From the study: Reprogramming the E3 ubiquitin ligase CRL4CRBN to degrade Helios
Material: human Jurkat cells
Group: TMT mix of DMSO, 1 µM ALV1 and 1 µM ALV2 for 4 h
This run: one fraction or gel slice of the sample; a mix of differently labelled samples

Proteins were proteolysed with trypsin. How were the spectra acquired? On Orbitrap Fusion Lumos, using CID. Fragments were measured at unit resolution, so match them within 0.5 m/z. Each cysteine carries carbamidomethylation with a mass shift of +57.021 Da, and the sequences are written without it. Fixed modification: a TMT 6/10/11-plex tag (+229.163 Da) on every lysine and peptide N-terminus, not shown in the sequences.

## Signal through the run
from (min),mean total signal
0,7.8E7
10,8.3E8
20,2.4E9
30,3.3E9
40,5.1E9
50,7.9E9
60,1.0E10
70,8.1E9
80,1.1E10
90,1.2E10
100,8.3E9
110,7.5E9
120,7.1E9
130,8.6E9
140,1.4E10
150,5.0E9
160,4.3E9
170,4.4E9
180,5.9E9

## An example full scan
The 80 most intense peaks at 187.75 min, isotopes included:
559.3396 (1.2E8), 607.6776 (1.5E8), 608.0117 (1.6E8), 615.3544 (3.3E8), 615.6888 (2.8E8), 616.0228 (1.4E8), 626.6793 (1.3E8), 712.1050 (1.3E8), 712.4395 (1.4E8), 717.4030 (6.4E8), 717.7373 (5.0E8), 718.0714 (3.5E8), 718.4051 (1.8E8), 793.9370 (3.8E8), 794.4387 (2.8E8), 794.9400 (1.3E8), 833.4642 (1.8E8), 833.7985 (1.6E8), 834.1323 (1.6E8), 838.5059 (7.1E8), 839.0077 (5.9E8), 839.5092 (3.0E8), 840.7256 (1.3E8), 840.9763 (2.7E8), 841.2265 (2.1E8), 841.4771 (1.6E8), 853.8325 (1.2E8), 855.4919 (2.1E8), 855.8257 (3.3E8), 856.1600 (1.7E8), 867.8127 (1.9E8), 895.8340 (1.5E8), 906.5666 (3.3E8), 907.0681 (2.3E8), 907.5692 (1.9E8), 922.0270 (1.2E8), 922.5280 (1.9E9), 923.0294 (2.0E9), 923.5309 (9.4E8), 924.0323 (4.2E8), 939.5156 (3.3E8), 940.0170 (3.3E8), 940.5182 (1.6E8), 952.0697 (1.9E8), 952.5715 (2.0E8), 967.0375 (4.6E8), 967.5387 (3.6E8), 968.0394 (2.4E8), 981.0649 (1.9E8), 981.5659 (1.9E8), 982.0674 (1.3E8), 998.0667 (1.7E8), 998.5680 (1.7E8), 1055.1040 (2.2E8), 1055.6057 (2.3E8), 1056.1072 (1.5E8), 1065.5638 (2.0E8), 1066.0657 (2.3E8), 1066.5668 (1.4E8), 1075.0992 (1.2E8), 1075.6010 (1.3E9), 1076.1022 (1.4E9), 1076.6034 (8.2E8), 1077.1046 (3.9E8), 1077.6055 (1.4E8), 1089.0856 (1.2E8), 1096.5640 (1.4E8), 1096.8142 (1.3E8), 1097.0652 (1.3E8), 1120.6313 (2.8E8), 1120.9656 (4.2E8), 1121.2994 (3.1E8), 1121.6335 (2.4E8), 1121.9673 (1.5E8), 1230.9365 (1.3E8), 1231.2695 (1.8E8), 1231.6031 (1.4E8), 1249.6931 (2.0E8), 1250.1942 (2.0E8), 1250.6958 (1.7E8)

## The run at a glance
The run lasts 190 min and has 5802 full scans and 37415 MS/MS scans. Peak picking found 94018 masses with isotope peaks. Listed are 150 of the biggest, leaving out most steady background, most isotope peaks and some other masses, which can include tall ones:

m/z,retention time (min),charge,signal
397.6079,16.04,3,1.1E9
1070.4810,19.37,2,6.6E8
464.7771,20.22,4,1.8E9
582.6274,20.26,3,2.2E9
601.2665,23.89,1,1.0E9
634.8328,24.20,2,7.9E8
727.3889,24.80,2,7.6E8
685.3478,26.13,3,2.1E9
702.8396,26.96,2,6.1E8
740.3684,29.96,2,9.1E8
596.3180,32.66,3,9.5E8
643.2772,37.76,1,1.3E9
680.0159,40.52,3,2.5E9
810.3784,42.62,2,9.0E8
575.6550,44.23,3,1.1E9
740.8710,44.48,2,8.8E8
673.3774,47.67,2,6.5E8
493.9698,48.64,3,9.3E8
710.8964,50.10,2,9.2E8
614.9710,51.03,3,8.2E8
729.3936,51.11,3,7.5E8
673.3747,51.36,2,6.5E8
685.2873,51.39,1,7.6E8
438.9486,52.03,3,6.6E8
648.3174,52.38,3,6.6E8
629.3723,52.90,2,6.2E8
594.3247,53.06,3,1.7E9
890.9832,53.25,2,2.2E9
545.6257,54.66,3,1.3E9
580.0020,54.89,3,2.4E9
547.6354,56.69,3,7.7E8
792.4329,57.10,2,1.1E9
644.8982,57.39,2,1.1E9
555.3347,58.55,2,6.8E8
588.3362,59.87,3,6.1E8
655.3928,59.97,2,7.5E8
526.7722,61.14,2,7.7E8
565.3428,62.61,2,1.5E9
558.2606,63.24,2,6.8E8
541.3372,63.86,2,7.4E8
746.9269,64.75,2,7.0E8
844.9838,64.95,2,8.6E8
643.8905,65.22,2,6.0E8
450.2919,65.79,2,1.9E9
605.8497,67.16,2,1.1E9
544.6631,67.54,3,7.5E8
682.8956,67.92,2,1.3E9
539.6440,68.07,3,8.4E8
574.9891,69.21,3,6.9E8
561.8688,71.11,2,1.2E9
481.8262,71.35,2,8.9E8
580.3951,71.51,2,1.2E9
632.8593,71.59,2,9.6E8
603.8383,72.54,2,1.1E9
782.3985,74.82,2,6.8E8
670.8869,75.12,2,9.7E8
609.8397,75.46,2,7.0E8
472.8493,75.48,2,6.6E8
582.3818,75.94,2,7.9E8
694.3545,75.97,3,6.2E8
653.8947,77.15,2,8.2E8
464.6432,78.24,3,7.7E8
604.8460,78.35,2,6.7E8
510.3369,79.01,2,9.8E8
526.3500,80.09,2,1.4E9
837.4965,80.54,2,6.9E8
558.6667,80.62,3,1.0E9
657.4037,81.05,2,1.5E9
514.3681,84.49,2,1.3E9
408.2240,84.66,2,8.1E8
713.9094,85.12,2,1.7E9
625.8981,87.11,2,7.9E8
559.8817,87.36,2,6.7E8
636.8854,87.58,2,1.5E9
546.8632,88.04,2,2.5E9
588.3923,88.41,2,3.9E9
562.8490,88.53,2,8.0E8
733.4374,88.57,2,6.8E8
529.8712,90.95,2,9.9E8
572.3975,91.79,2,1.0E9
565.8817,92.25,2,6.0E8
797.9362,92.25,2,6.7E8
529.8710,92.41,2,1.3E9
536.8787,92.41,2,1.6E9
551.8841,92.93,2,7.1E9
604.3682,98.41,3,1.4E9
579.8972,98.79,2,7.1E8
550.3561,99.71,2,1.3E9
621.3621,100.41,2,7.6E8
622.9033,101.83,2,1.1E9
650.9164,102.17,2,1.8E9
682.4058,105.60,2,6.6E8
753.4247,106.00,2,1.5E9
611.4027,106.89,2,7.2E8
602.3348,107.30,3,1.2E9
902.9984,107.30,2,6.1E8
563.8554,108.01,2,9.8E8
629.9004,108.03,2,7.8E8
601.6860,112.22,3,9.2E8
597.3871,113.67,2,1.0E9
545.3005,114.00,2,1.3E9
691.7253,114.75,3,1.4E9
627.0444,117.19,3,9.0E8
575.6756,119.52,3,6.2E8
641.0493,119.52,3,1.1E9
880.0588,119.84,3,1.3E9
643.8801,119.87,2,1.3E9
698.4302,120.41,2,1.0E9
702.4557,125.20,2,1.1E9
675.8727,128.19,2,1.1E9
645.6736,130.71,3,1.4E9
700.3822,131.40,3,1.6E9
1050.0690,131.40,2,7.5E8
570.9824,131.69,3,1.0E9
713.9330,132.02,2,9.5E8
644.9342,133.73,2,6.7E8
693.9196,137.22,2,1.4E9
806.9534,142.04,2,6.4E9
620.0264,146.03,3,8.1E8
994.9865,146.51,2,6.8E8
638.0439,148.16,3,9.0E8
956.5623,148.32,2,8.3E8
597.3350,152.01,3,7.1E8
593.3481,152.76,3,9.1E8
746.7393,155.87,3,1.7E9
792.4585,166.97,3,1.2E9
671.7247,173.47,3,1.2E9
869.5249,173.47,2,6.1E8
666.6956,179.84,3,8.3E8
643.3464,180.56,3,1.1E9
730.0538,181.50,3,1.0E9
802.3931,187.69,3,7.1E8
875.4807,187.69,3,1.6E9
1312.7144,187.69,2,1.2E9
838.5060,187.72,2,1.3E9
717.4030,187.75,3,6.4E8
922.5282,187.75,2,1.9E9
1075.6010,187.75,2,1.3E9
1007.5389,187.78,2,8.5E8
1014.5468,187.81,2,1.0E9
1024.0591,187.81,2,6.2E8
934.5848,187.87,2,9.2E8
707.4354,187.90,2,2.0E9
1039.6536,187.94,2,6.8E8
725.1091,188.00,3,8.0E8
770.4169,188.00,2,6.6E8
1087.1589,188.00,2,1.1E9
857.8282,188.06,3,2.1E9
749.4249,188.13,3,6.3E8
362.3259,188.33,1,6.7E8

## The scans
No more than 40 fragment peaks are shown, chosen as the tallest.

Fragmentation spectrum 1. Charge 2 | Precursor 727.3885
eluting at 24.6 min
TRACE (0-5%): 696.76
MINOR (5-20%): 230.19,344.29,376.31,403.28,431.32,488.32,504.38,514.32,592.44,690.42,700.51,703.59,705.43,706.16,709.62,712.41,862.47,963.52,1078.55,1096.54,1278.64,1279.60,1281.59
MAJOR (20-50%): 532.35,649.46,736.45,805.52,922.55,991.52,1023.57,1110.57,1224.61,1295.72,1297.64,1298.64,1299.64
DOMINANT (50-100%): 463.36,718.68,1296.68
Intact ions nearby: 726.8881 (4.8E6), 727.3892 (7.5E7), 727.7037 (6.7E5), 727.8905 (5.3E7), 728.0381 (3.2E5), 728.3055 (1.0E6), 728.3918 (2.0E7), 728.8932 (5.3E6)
Fragment annotation: 376.31: y1; 463.36: y2; 592.44: y3; 649.46: y4; 736.45: y5; 922.55: y6; 1023.57: y7; 1110.57: y8; 344.29: b1; 431.32: b2; 532.35: b3; 805.52: b5; 862.47: b6; 991.52: b7; 1078.55: b8; 514.32: b3-H2O; 700.51: b4-H2O; 403.28: a2; 504.38: a3; 690.42: a4; 963.52: a7; 718.68: parent-H2O^2
Top candidate: NSTWSGESK
Est. probability: 0.99
Source protein: Nucleolin (NCL, P19338)

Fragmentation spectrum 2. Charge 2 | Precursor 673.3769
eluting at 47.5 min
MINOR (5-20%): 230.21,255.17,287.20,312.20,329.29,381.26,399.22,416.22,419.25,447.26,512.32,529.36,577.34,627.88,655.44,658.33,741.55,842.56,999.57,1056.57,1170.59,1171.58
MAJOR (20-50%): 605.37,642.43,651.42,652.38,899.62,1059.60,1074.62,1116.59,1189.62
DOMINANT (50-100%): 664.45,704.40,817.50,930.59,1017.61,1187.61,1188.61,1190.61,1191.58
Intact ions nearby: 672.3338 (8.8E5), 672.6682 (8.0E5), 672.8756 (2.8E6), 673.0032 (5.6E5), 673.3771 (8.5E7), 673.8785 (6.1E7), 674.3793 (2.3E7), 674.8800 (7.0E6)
Fragment annotation: 329.29: y3; 416.22: y4; 529.36: y5; 642.43: y6; 741.55: y7; 842.56: y8; 899.62: y9; 1059.60: y10; 287.20: b1; 447.26: b2; 605.37: b4; 704.40: b5; 817.50: b6; 930.59: b7; 1017.61: b8; 1074.62: b9; 1171.58: b10; 255.17: y2-NH3; 312.20: y3-NH3; 399.22: y4-NH3; 512.32: y5-NH3; 999.57: b8-H2O; 1056.57: b9-H2O; 419.25: a2; 577.34: a4; 664.45: parent-H2O^2
Top candidate: GCGTVLLSGPR
Est. probability: 0.99
Source protein: Large ribosomal subunit protein eL18 (RPL18, Q07020)

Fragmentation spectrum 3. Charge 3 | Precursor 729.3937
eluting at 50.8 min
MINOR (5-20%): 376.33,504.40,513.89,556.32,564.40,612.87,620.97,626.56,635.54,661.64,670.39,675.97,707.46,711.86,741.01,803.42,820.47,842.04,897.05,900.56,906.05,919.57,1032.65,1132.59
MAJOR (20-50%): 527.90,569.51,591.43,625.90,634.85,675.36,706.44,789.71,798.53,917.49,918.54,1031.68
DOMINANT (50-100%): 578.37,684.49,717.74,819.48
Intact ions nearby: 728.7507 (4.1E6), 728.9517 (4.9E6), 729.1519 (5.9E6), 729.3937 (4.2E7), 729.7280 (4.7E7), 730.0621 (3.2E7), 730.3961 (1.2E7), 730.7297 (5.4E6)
Fragment annotation: 376.33: y1; 504.40: y2; 591.43: y3; 706.44: y4; 819.48: y5; 918.54: y6; 1031.68: y7; 1132.59: y8; 635.54: y9^2; 675.36: b4; 803.42: b6; 917.49: b7; 527.90: b8^2; 578.37: b9^2; 634.85: b10^2; 684.49: b11^2; 741.01: b12^2; 798.53: b13^2; 842.04: b14^2; 906.05: b15^2; 900.56: y6-H2O; 569.51: b9-H2O^2; 625.90: b10-H2O^2; 897.05: b15-H2O^2; 626.56: y9-H2O^2 or b10-NH3^2; 707.46: y4+i; 820.47: y5+i; 919.57: y6+i; 1032.65: y7+i
Top candidate: DVACGANHTLVLDSQK
Est. probability: 0.99
Source protein: Protein RCC2 (RCC2, Q9P258)

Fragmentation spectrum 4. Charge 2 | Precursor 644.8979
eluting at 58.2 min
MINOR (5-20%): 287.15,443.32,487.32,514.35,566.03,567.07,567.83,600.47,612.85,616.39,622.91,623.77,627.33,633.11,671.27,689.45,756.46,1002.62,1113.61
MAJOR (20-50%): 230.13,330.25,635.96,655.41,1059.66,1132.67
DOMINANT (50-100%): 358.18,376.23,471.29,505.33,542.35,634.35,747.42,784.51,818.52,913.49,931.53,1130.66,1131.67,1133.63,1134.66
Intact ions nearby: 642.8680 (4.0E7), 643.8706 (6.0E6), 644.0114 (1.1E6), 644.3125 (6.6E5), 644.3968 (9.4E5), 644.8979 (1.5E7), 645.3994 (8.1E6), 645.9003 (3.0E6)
Fragment annotation: 376.23: y1; 505.33: y2; 634.35: y3; 747.42: y4; 818.52: y5; 931.53: y6; 1002.62: y7; 287.15: b1; 358.18: b2; 471.29: b3; 542.35: b4; 655.41: b5; 784.51: b6; 913.49: b7; 487.32: y2-H2O; 616.39: y3-H2O; 330.25: a2; 443.32: a3; 514.35: a4; 627.33: a5; 756.46: a6; 635.96: parent-H2O^2
Top candidate: GALALEEK
Est. probability: 0.99
Source protein: Myosin-9 (MYH9, P35579)

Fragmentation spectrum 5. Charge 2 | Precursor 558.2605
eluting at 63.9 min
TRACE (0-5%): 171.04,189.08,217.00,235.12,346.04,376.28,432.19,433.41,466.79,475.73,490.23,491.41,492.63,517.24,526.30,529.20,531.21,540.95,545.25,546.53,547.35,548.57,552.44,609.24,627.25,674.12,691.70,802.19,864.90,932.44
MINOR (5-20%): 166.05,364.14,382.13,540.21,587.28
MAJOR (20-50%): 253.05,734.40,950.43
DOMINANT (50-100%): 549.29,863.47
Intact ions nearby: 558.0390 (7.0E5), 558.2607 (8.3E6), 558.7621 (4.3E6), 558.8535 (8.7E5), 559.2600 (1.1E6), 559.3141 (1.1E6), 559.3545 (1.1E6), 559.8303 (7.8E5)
Fragment annotation: 166.05: y1; 253.05: y2; 382.13: y3; 529.20: y4; 587.28: b3; 734.40: b4; 863.47: b5; 950.43: b6; 235.12: y2-H2O; 364.14: y3-H2O; 932.44: b6-H2O; 549.29: parent-H2O^2
Top candidate: IDEFESM(ox)
Est. probability: 0.99
Source protein: Moesin (MSN, P26038) (or a close relative)

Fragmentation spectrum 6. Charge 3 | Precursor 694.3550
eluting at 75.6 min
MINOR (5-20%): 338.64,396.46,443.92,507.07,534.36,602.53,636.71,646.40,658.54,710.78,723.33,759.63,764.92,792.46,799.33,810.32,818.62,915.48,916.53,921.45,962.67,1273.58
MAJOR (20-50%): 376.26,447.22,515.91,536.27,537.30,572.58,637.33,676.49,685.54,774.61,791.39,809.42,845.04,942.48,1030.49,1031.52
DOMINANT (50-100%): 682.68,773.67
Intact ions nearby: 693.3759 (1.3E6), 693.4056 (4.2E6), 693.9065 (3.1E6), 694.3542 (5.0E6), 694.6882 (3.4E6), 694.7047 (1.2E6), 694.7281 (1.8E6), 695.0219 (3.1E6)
Fragment annotation: 376.26: y1; 536.27: y2; 637.33: y3; 809.42: y5; 915.48: b6; 1030.49: b7; 515.91: b7^2; 572.58: b8^2; 636.71: b9^2; 723.33: b11^2; 773.67: b12^2; 791.39: y5-H2O; 921.45: y6-NH3; 685.54: b4 or b10-H2O^2; 537.30: y2+i; 810.32: y5+i
Top candidate: VDIQTEDLEDGTCK
Est. probability: 0.99
Source protein: Filamin-B (FLNB, O75369)

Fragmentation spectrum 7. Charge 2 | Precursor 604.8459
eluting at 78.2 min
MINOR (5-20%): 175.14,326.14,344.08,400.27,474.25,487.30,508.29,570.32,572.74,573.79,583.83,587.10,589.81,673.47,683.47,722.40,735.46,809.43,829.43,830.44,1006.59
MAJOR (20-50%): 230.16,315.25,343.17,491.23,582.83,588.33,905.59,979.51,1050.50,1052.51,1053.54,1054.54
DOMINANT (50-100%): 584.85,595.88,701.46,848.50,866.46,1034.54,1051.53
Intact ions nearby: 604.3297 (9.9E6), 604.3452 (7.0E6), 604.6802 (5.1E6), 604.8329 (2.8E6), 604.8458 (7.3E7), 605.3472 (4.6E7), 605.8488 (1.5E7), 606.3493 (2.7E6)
Fragment annotation: 175.14: y1; 508.29: y4; 722.40: y6; 809.43: y7; 866.46: y8; 400.27: b2; 487.30: b3; 588.33: b4; 701.46: b5; 848.50: b6; 905.59: b7; 1034.54: b8; 491.23: y4-NH3; 570.32: b4-H2O; 683.47: b5-H2O; 830.44: b6-H2O; 315.25: a1; 673.47: a5; 1006.59: a8; 343.17: b1 or y3-H2O; 595.88: parent-H2O^2
Top candidate: IGSTIFGER
Est. probability: 0.99
Source protein: Pyridoxal phosphate homeostasis protein (PLPBP, O94903)

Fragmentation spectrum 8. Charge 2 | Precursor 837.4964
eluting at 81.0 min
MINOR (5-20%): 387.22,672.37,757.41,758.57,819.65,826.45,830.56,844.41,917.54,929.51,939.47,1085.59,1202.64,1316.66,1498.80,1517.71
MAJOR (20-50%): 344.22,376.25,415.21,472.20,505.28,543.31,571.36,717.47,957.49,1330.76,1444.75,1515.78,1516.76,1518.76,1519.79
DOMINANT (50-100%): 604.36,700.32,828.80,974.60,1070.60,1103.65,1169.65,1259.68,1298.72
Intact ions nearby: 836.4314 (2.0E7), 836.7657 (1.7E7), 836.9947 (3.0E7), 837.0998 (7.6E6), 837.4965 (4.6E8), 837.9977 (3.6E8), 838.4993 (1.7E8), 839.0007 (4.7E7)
Fragment annotation: 376.25: y1; 505.28: y2; 604.36: y3; 717.47: y4; 830.56: y5; 917.54: y6; 974.60: y7; 1103.65: y8; 1202.64: y9; 1259.68: y10; 1330.76: y11; 344.22: b1; 415.21: b2; 472.20: b3; 571.36: b4; 700.32: b5; 757.41: b6; 844.41: b7; 957.49: b8; 1070.60: b9; 1169.65: b10; 1298.72: b11; 1085.59: y8-H2O; 826.45: b7-H2O; 939.47: b8-H2O; 387.22: a2; 543.31: a4; 672.37: a5; 929.51: a8; 828.80: parent-H2O^2; 758.57: b6+i
Top candidate: NAGVEGSLIVEK
Est. probability: 0.99
Source protein: 60 kDa heat shock protein, mitochondrial (HSPD1, P10809)

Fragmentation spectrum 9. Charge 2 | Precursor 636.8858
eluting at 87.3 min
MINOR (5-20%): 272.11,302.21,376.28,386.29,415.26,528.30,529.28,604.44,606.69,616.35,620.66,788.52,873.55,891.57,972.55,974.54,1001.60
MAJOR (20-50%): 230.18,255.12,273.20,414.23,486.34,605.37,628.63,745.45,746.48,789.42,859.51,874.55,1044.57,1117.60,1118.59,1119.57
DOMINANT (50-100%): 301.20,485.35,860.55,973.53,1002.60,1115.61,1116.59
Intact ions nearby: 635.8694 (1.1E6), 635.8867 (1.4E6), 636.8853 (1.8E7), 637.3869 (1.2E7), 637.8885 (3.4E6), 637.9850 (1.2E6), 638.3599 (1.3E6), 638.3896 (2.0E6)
Fragment annotation: 272.11: y2; 528.30: y4; 788.52: y6; 859.51: y7; 972.55: y8; 301.20: b1; 414.23: b2; 485.35: b3; 745.45: b5; 873.55: b6; 1001.60: b7; 255.12: y2-NH3; 273.20: a1; 386.29: a2; 604.44: a4; 415.26: b2+i
Top candidate: AIAFLQQPR
Est. probability: 0.99
Source protein: Trifunctional purine biosynthetic protein adenosine-3 (GART, P22102)

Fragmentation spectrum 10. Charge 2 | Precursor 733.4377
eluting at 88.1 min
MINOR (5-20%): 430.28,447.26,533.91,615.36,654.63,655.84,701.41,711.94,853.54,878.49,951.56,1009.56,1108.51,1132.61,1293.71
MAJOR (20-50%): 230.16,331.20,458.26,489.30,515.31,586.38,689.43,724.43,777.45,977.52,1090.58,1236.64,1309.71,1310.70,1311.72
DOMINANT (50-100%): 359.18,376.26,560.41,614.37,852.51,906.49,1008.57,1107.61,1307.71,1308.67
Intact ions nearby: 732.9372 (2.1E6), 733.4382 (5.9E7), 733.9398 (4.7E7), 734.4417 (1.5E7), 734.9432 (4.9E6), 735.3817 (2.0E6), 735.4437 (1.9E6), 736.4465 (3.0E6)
Fragment annotation: 376.26: y1; 489.30: y2; 560.41: y3; 689.43: y4; 852.51: y5; 951.56: y6; 1008.57: y7; 1107.61: y8; 359.18: b1; 458.26: b2; 515.31: b3; 614.37: b4; 777.45: b5; 906.49: b6; 977.52: b7; 1090.58: b8; 331.20: a1; 430.28: a2; 586.38: a4; 878.49: a6; 724.43: parent-H2O^2; 615.36: b4+i; 853.54: y5+i; 1009.56: y7+i; 1108.51: y8+i
Top candidate: EVGVYEALK
Est. probability: 0.99
Source protein: Malate dehydrogenase, cytoplasmic (MDH1, P40925)

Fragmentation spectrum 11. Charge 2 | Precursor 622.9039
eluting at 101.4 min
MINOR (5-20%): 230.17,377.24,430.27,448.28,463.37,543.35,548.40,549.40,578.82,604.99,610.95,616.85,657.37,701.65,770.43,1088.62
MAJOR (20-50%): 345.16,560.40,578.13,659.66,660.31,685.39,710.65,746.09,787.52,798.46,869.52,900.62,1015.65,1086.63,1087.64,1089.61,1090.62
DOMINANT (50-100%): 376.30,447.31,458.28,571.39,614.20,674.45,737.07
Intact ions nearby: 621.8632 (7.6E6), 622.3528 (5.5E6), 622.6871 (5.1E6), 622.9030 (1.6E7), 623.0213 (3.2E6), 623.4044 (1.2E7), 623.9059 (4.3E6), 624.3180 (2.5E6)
Fragment annotation: 376.30: y1; 447.31: y2; 560.40: y3; 674.45: y4; 787.52: y5; 900.62: y6; 345.16: b1; 458.28: b2; 571.39: b3; 685.39: b4; 798.46: b5; 869.52: b6; 430.27: a2 or y2-NH3; 543.35: a3 or y3-NH3; 657.37: y4-NH3 or a4; 770.43: y5-NH3 or a5; 614.20: parent-H2O^2; 377.24: y1+i; 448.28: y2+i
Top candidate: DLINLAK
Est. probability: 0.99
Source protein: rRNA 2'-O-methyltransferase fibrillarin (FBL, P22087)

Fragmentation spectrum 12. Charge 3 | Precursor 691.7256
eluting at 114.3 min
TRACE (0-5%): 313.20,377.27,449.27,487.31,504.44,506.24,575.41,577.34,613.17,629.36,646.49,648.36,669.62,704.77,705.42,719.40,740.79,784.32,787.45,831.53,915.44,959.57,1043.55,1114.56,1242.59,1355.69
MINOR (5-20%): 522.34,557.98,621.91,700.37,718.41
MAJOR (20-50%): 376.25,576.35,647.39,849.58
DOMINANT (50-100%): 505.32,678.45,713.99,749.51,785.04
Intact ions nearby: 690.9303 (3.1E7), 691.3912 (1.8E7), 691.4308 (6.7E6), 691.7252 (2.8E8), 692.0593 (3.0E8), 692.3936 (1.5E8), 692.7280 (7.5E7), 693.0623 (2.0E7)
Fragment annotation: 376.25: y1; 505.32: y2; 576.35: y3; 647.39: y4; 718.41: y5; 831.53: y6; 959.57: y7; 787.45: b5; 915.44: b6; 1043.55: b7; 522.34: b7^2; 1114.56: b8; 557.98: b8^2; 1242.59: b9; 621.91: b9^2; 1355.69: b10; 678.45: b10^2; 713.99: b11^2; 749.51: b12^2; 785.04: b13^2; 849.58: b14^2; 487.31: y2-H2O; 629.36: y4-H2O; 377.27: y1+i; 506.24: y2+i; 577.34: y3+i; 648.36: y4+i; 719.40: y5+i
Top candidate: IEDLSQQAQLAAAEK
Est. probability: 0.99
Source protein: Nascent polypeptide-associated complex subunit alpha, muscle-specific form (NACA, E9PAV3)

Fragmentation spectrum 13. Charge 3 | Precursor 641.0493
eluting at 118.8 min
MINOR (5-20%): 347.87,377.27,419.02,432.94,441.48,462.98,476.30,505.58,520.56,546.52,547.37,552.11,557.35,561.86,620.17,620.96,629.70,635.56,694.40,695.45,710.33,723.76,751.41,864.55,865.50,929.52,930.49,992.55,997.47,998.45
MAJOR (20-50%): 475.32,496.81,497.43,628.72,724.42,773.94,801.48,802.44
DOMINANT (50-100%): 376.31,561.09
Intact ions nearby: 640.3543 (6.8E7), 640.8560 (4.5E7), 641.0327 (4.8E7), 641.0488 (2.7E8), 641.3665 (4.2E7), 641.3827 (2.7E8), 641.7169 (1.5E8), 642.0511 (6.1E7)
Fragment annotation: 376.31: y1; 475.32: y2; 801.48: y4; 929.52: y5; 557.35: b3; 694.40: b4; 347.87: b4^2; 751.41: b5; 864.55: b6; 432.94: b6^2; 992.55: b7; 496.81: b7^2; 561.09: b8^2; 723.76: b10^2; 377.27: y1+i; 476.30: y2+i
Top candidate: LTLHGLQQYYVK
Est. probability: 0.99
Source protein: Spliceosome RNA helicase DDX39B (DDX39B, Q13838) (or a close relative)

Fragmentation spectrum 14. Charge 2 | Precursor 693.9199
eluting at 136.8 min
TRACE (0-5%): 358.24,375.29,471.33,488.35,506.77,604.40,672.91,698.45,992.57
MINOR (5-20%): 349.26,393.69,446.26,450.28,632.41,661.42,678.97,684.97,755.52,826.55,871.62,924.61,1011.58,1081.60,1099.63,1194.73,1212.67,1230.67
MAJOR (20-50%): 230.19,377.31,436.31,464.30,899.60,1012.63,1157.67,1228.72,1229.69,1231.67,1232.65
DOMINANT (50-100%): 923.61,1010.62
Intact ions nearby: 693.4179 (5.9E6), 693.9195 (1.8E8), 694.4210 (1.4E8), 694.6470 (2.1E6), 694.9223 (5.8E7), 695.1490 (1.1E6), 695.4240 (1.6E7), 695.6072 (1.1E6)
Fragment annotation: 375.29: y3; 488.35: y4; 698.45: y6; 755.52: y7; 826.55: y8; 923.61: y9; 1010.62: y10; 377.31: b1; 464.30: b2; 632.41: b4; 899.60: b7; 1012.63: b8; 1099.63: b9; 1212.67: b10; 358.24: y3-NH3; 471.33: y4-NH3; 992.57: y10-H2O; 446.26: b2-H2O; 1081.60: b9-H2O; 1194.73: b10-H2O; 349.26: a1; 436.31: a2; 604.40: a4; 661.42: a5; 871.62: a7; 684.97: parent-H2O^2; 924.61: y9+i; 1011.58: y10+i
Top candidate: FSPAGPILSIR
Est. probability: 0.99
Source protein: Polyadenylate-binding protein 1 (PABPC1, P11940) (or a close relative)

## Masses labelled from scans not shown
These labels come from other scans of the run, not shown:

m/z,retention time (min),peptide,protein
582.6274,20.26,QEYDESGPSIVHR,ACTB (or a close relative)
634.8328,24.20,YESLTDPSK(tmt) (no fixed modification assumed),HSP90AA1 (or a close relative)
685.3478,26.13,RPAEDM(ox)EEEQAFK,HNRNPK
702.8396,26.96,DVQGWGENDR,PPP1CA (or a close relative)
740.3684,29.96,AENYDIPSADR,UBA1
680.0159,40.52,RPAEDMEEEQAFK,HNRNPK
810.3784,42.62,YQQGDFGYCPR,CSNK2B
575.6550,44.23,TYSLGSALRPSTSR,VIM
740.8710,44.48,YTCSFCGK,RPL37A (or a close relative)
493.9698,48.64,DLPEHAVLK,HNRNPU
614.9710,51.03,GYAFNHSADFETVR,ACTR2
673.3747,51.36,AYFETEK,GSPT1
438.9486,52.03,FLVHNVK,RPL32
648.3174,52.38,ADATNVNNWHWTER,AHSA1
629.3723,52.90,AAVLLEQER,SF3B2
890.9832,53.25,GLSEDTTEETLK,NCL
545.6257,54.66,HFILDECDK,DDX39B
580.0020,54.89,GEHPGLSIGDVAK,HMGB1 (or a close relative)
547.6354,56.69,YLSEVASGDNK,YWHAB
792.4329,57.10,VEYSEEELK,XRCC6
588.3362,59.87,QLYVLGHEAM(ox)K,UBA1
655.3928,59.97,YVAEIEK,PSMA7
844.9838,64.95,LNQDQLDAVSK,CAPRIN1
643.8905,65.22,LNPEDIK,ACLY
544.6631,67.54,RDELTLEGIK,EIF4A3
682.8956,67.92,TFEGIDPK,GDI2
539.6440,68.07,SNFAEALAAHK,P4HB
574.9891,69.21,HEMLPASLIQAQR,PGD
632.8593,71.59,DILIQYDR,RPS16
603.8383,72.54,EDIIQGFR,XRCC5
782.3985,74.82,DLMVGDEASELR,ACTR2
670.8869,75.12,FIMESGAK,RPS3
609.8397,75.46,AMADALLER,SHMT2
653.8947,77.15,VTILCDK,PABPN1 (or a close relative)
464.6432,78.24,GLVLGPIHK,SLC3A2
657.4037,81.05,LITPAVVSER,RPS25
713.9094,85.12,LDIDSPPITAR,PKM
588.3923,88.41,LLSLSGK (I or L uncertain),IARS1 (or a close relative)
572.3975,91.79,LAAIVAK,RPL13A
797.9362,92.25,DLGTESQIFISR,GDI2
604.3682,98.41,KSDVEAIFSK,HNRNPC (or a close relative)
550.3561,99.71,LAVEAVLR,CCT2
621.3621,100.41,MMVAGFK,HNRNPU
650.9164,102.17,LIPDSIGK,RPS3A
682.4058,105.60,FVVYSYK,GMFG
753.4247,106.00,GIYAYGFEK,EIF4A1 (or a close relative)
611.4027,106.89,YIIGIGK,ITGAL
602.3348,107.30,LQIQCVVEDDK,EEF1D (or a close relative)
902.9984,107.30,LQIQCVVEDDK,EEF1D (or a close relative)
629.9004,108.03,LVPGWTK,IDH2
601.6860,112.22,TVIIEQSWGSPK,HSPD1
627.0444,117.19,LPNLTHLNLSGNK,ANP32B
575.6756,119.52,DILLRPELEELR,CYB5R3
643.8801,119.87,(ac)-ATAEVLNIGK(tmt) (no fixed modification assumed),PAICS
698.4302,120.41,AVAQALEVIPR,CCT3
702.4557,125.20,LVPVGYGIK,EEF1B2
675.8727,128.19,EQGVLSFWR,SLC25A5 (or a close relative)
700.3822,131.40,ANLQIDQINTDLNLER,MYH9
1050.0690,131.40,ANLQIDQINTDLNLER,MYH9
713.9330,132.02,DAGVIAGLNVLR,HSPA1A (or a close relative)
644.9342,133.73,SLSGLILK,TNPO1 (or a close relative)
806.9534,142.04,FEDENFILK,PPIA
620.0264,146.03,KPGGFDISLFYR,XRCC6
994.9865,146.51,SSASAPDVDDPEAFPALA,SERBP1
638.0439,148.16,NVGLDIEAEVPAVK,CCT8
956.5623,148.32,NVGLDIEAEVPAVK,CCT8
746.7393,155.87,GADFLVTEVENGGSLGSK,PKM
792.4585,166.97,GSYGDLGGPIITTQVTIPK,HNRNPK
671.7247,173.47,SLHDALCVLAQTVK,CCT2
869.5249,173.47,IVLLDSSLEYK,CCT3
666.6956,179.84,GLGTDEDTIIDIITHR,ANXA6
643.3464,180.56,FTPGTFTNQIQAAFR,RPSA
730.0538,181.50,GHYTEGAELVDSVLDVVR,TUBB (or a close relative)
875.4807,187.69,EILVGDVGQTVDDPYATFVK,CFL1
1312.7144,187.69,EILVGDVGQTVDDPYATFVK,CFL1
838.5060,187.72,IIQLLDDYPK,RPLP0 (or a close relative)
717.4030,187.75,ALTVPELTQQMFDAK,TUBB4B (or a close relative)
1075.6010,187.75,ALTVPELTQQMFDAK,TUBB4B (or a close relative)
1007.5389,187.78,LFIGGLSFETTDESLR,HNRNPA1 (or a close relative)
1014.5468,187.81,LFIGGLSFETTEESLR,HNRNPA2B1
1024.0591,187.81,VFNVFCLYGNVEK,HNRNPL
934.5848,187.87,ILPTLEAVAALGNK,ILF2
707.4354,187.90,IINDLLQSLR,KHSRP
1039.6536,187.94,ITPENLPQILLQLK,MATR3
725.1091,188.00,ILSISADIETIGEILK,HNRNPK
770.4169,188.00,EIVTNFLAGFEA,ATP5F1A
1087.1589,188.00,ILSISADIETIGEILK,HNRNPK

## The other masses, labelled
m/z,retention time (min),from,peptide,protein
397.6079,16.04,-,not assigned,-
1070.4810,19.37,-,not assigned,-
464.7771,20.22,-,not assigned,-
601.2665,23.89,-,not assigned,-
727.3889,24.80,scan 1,NSTWSGESK,NCL
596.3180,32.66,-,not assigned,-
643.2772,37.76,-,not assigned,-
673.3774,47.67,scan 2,GCGTVLLSGPR,RPL18
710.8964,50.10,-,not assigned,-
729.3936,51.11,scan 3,DVACGANHTLVLDSQK,RCC2
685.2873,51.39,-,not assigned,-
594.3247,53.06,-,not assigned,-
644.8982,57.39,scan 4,GALALEEK,MYH9
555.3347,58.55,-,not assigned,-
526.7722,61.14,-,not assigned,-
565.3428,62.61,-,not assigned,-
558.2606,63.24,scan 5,IDEFESM(ox),MSN (or a close relative)
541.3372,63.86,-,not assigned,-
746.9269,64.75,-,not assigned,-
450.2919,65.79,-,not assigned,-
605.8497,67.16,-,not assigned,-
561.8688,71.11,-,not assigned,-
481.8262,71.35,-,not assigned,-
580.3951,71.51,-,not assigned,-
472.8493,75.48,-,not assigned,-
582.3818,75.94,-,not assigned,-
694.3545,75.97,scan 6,VDIQTEDLEDGTCK,FLNB
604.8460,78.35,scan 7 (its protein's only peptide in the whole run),IGSTIFGER,PLPBP (rests on one peptide)
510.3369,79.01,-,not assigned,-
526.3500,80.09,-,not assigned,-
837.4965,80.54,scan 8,NAGVEGSLIVEK,HSPD1
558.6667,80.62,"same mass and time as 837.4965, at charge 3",NAGVEGSLIVEK,HSPD1
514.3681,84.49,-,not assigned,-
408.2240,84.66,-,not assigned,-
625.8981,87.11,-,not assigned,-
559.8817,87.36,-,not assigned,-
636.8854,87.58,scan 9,AIAFLQQPR,GART
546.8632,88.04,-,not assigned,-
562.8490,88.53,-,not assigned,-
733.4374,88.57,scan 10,EVGVYEALK,MDH1
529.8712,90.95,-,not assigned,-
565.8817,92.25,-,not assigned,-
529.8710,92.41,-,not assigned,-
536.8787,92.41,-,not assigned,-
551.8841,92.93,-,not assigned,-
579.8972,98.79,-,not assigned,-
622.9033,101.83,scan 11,DLINLAK,FBL
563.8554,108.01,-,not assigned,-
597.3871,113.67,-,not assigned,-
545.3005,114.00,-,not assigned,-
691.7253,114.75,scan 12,IEDLSQQAQLAAAEK,NACA
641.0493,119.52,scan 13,LTLHGLQQYYVK,DDX39B (or a close relative)
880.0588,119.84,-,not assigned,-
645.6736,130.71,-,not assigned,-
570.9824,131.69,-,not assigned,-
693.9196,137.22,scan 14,FSPAGPILSIR,PABPC1 (or a close relative)
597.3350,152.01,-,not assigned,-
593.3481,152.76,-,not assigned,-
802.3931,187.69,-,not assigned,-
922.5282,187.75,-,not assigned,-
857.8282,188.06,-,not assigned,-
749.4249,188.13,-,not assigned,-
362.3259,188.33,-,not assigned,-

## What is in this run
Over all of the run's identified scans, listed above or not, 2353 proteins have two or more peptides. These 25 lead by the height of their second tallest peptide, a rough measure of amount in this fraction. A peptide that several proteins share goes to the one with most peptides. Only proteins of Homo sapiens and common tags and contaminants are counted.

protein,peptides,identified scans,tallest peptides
"Pyruvate kinase PKM (PKM, P14618)",17,39,1.7E9 1.7E9 3.9E8
"Heterogeneous nuclear ribonucleoprotein K (HNRNPK, P61978)",13,46,2.5E9 1.2E9 1.1E9
"T-complex protein 1 subunit beta (CCT2, P78371)",8,16,1.3E9 1.2E9 3.3E8
"Small ribosomal subunit protein eS1 (RPS3A, P61247)",3,6,1.8E9 1.2E9 2.9E6
"Spliceosome RNA helicase DDX39B (DDX39B, Q13838)",8,16,1.3E9 1.1E9 2.1E8
"L-lactate dehydrogenase B chain (LDHB, P07195)",8,17,6.6E9 8.4E8 5.5E7
"X-ray repair cross-complementing protein 6 (XRCC6, P12956)",8,18,1.1E9 8.1E8 1.1E8
"Heterogeneous nuclear ribonucleoprotein U (HNRNPU, Q00839)",14,46,9.3E8 7.6E8 4.4E8
"Nucleolin (NCL, P19338)",12,22,2.2E9 7.6E8 2.2E7
"Myosin-9 (MYH9, P35579)",29,56,1.1E9 7.5E8 2.4E8
"Vimentin (VIM, P08670)",13,30,1.1E9 7.3E8 4.8E8
"Annexin A6 (ANXA6, P08133)",5,12,8.3E8 7.2E8 6.8E7
"60 kDa heat shock protein, mitochondrial (HSPD1, P10809)",20,44,9.2E8 6.9E8 5.8E8
"Actin-related protein 2 (ACTR2, P61160)",6,19,8.2E8 6.8E8 1.2E8
"Actin, cytoplasmic 1 (ACTB, P60709)",24,58,2.2E9 6.7E8 2.4E8
"Rab GDP dissociation inhibitor beta (GDI2, P50395)",6,16,1.3E9 6.7E8 1.5E8
"Heat shock protein HSP 90-alpha (HSP90AA1, P07900)",22,40,7.9E8 6.6E8 3.4E8
"High mobility group protein B1 (HMGB1, P09429)",5,10,2.4E9 6.5E8 4.9E6
"Ubiquitin-like modifier-activating enzyme 1 (UBA1, P22314)",13,25,9.1E8 6.1E8 4.2E8
"T-complex protein 1 subunit gamma (CCT3, P49368)",4,11,1.0E9 6.1E8 1.5E7
"Trifunctional purine biosynthetic protein adenosine-3 (GART, P22102)",9,15,1.5E9 6.0E8 4.4E8
"Heterogeneous nuclear ribonucleoprotein A3 (HNRNPA3, P51991)",8,13,7.9E8 6.0E8 5.1E7
"Polyadenylate-binding protein 1 (PABPC1, P11940)",8,14,1.4E9 5.5E8 4.5E8
"Tubulin beta-4B chain (TUBB4B, P68371) (or a close relative)",4,47,1.3E9 5.3E8 5.7E7
"Amino acid transporter heavy chain SLC3A2 (SLC3A2, P08195)",7,10,7.7E8 5.2E8 3.0E8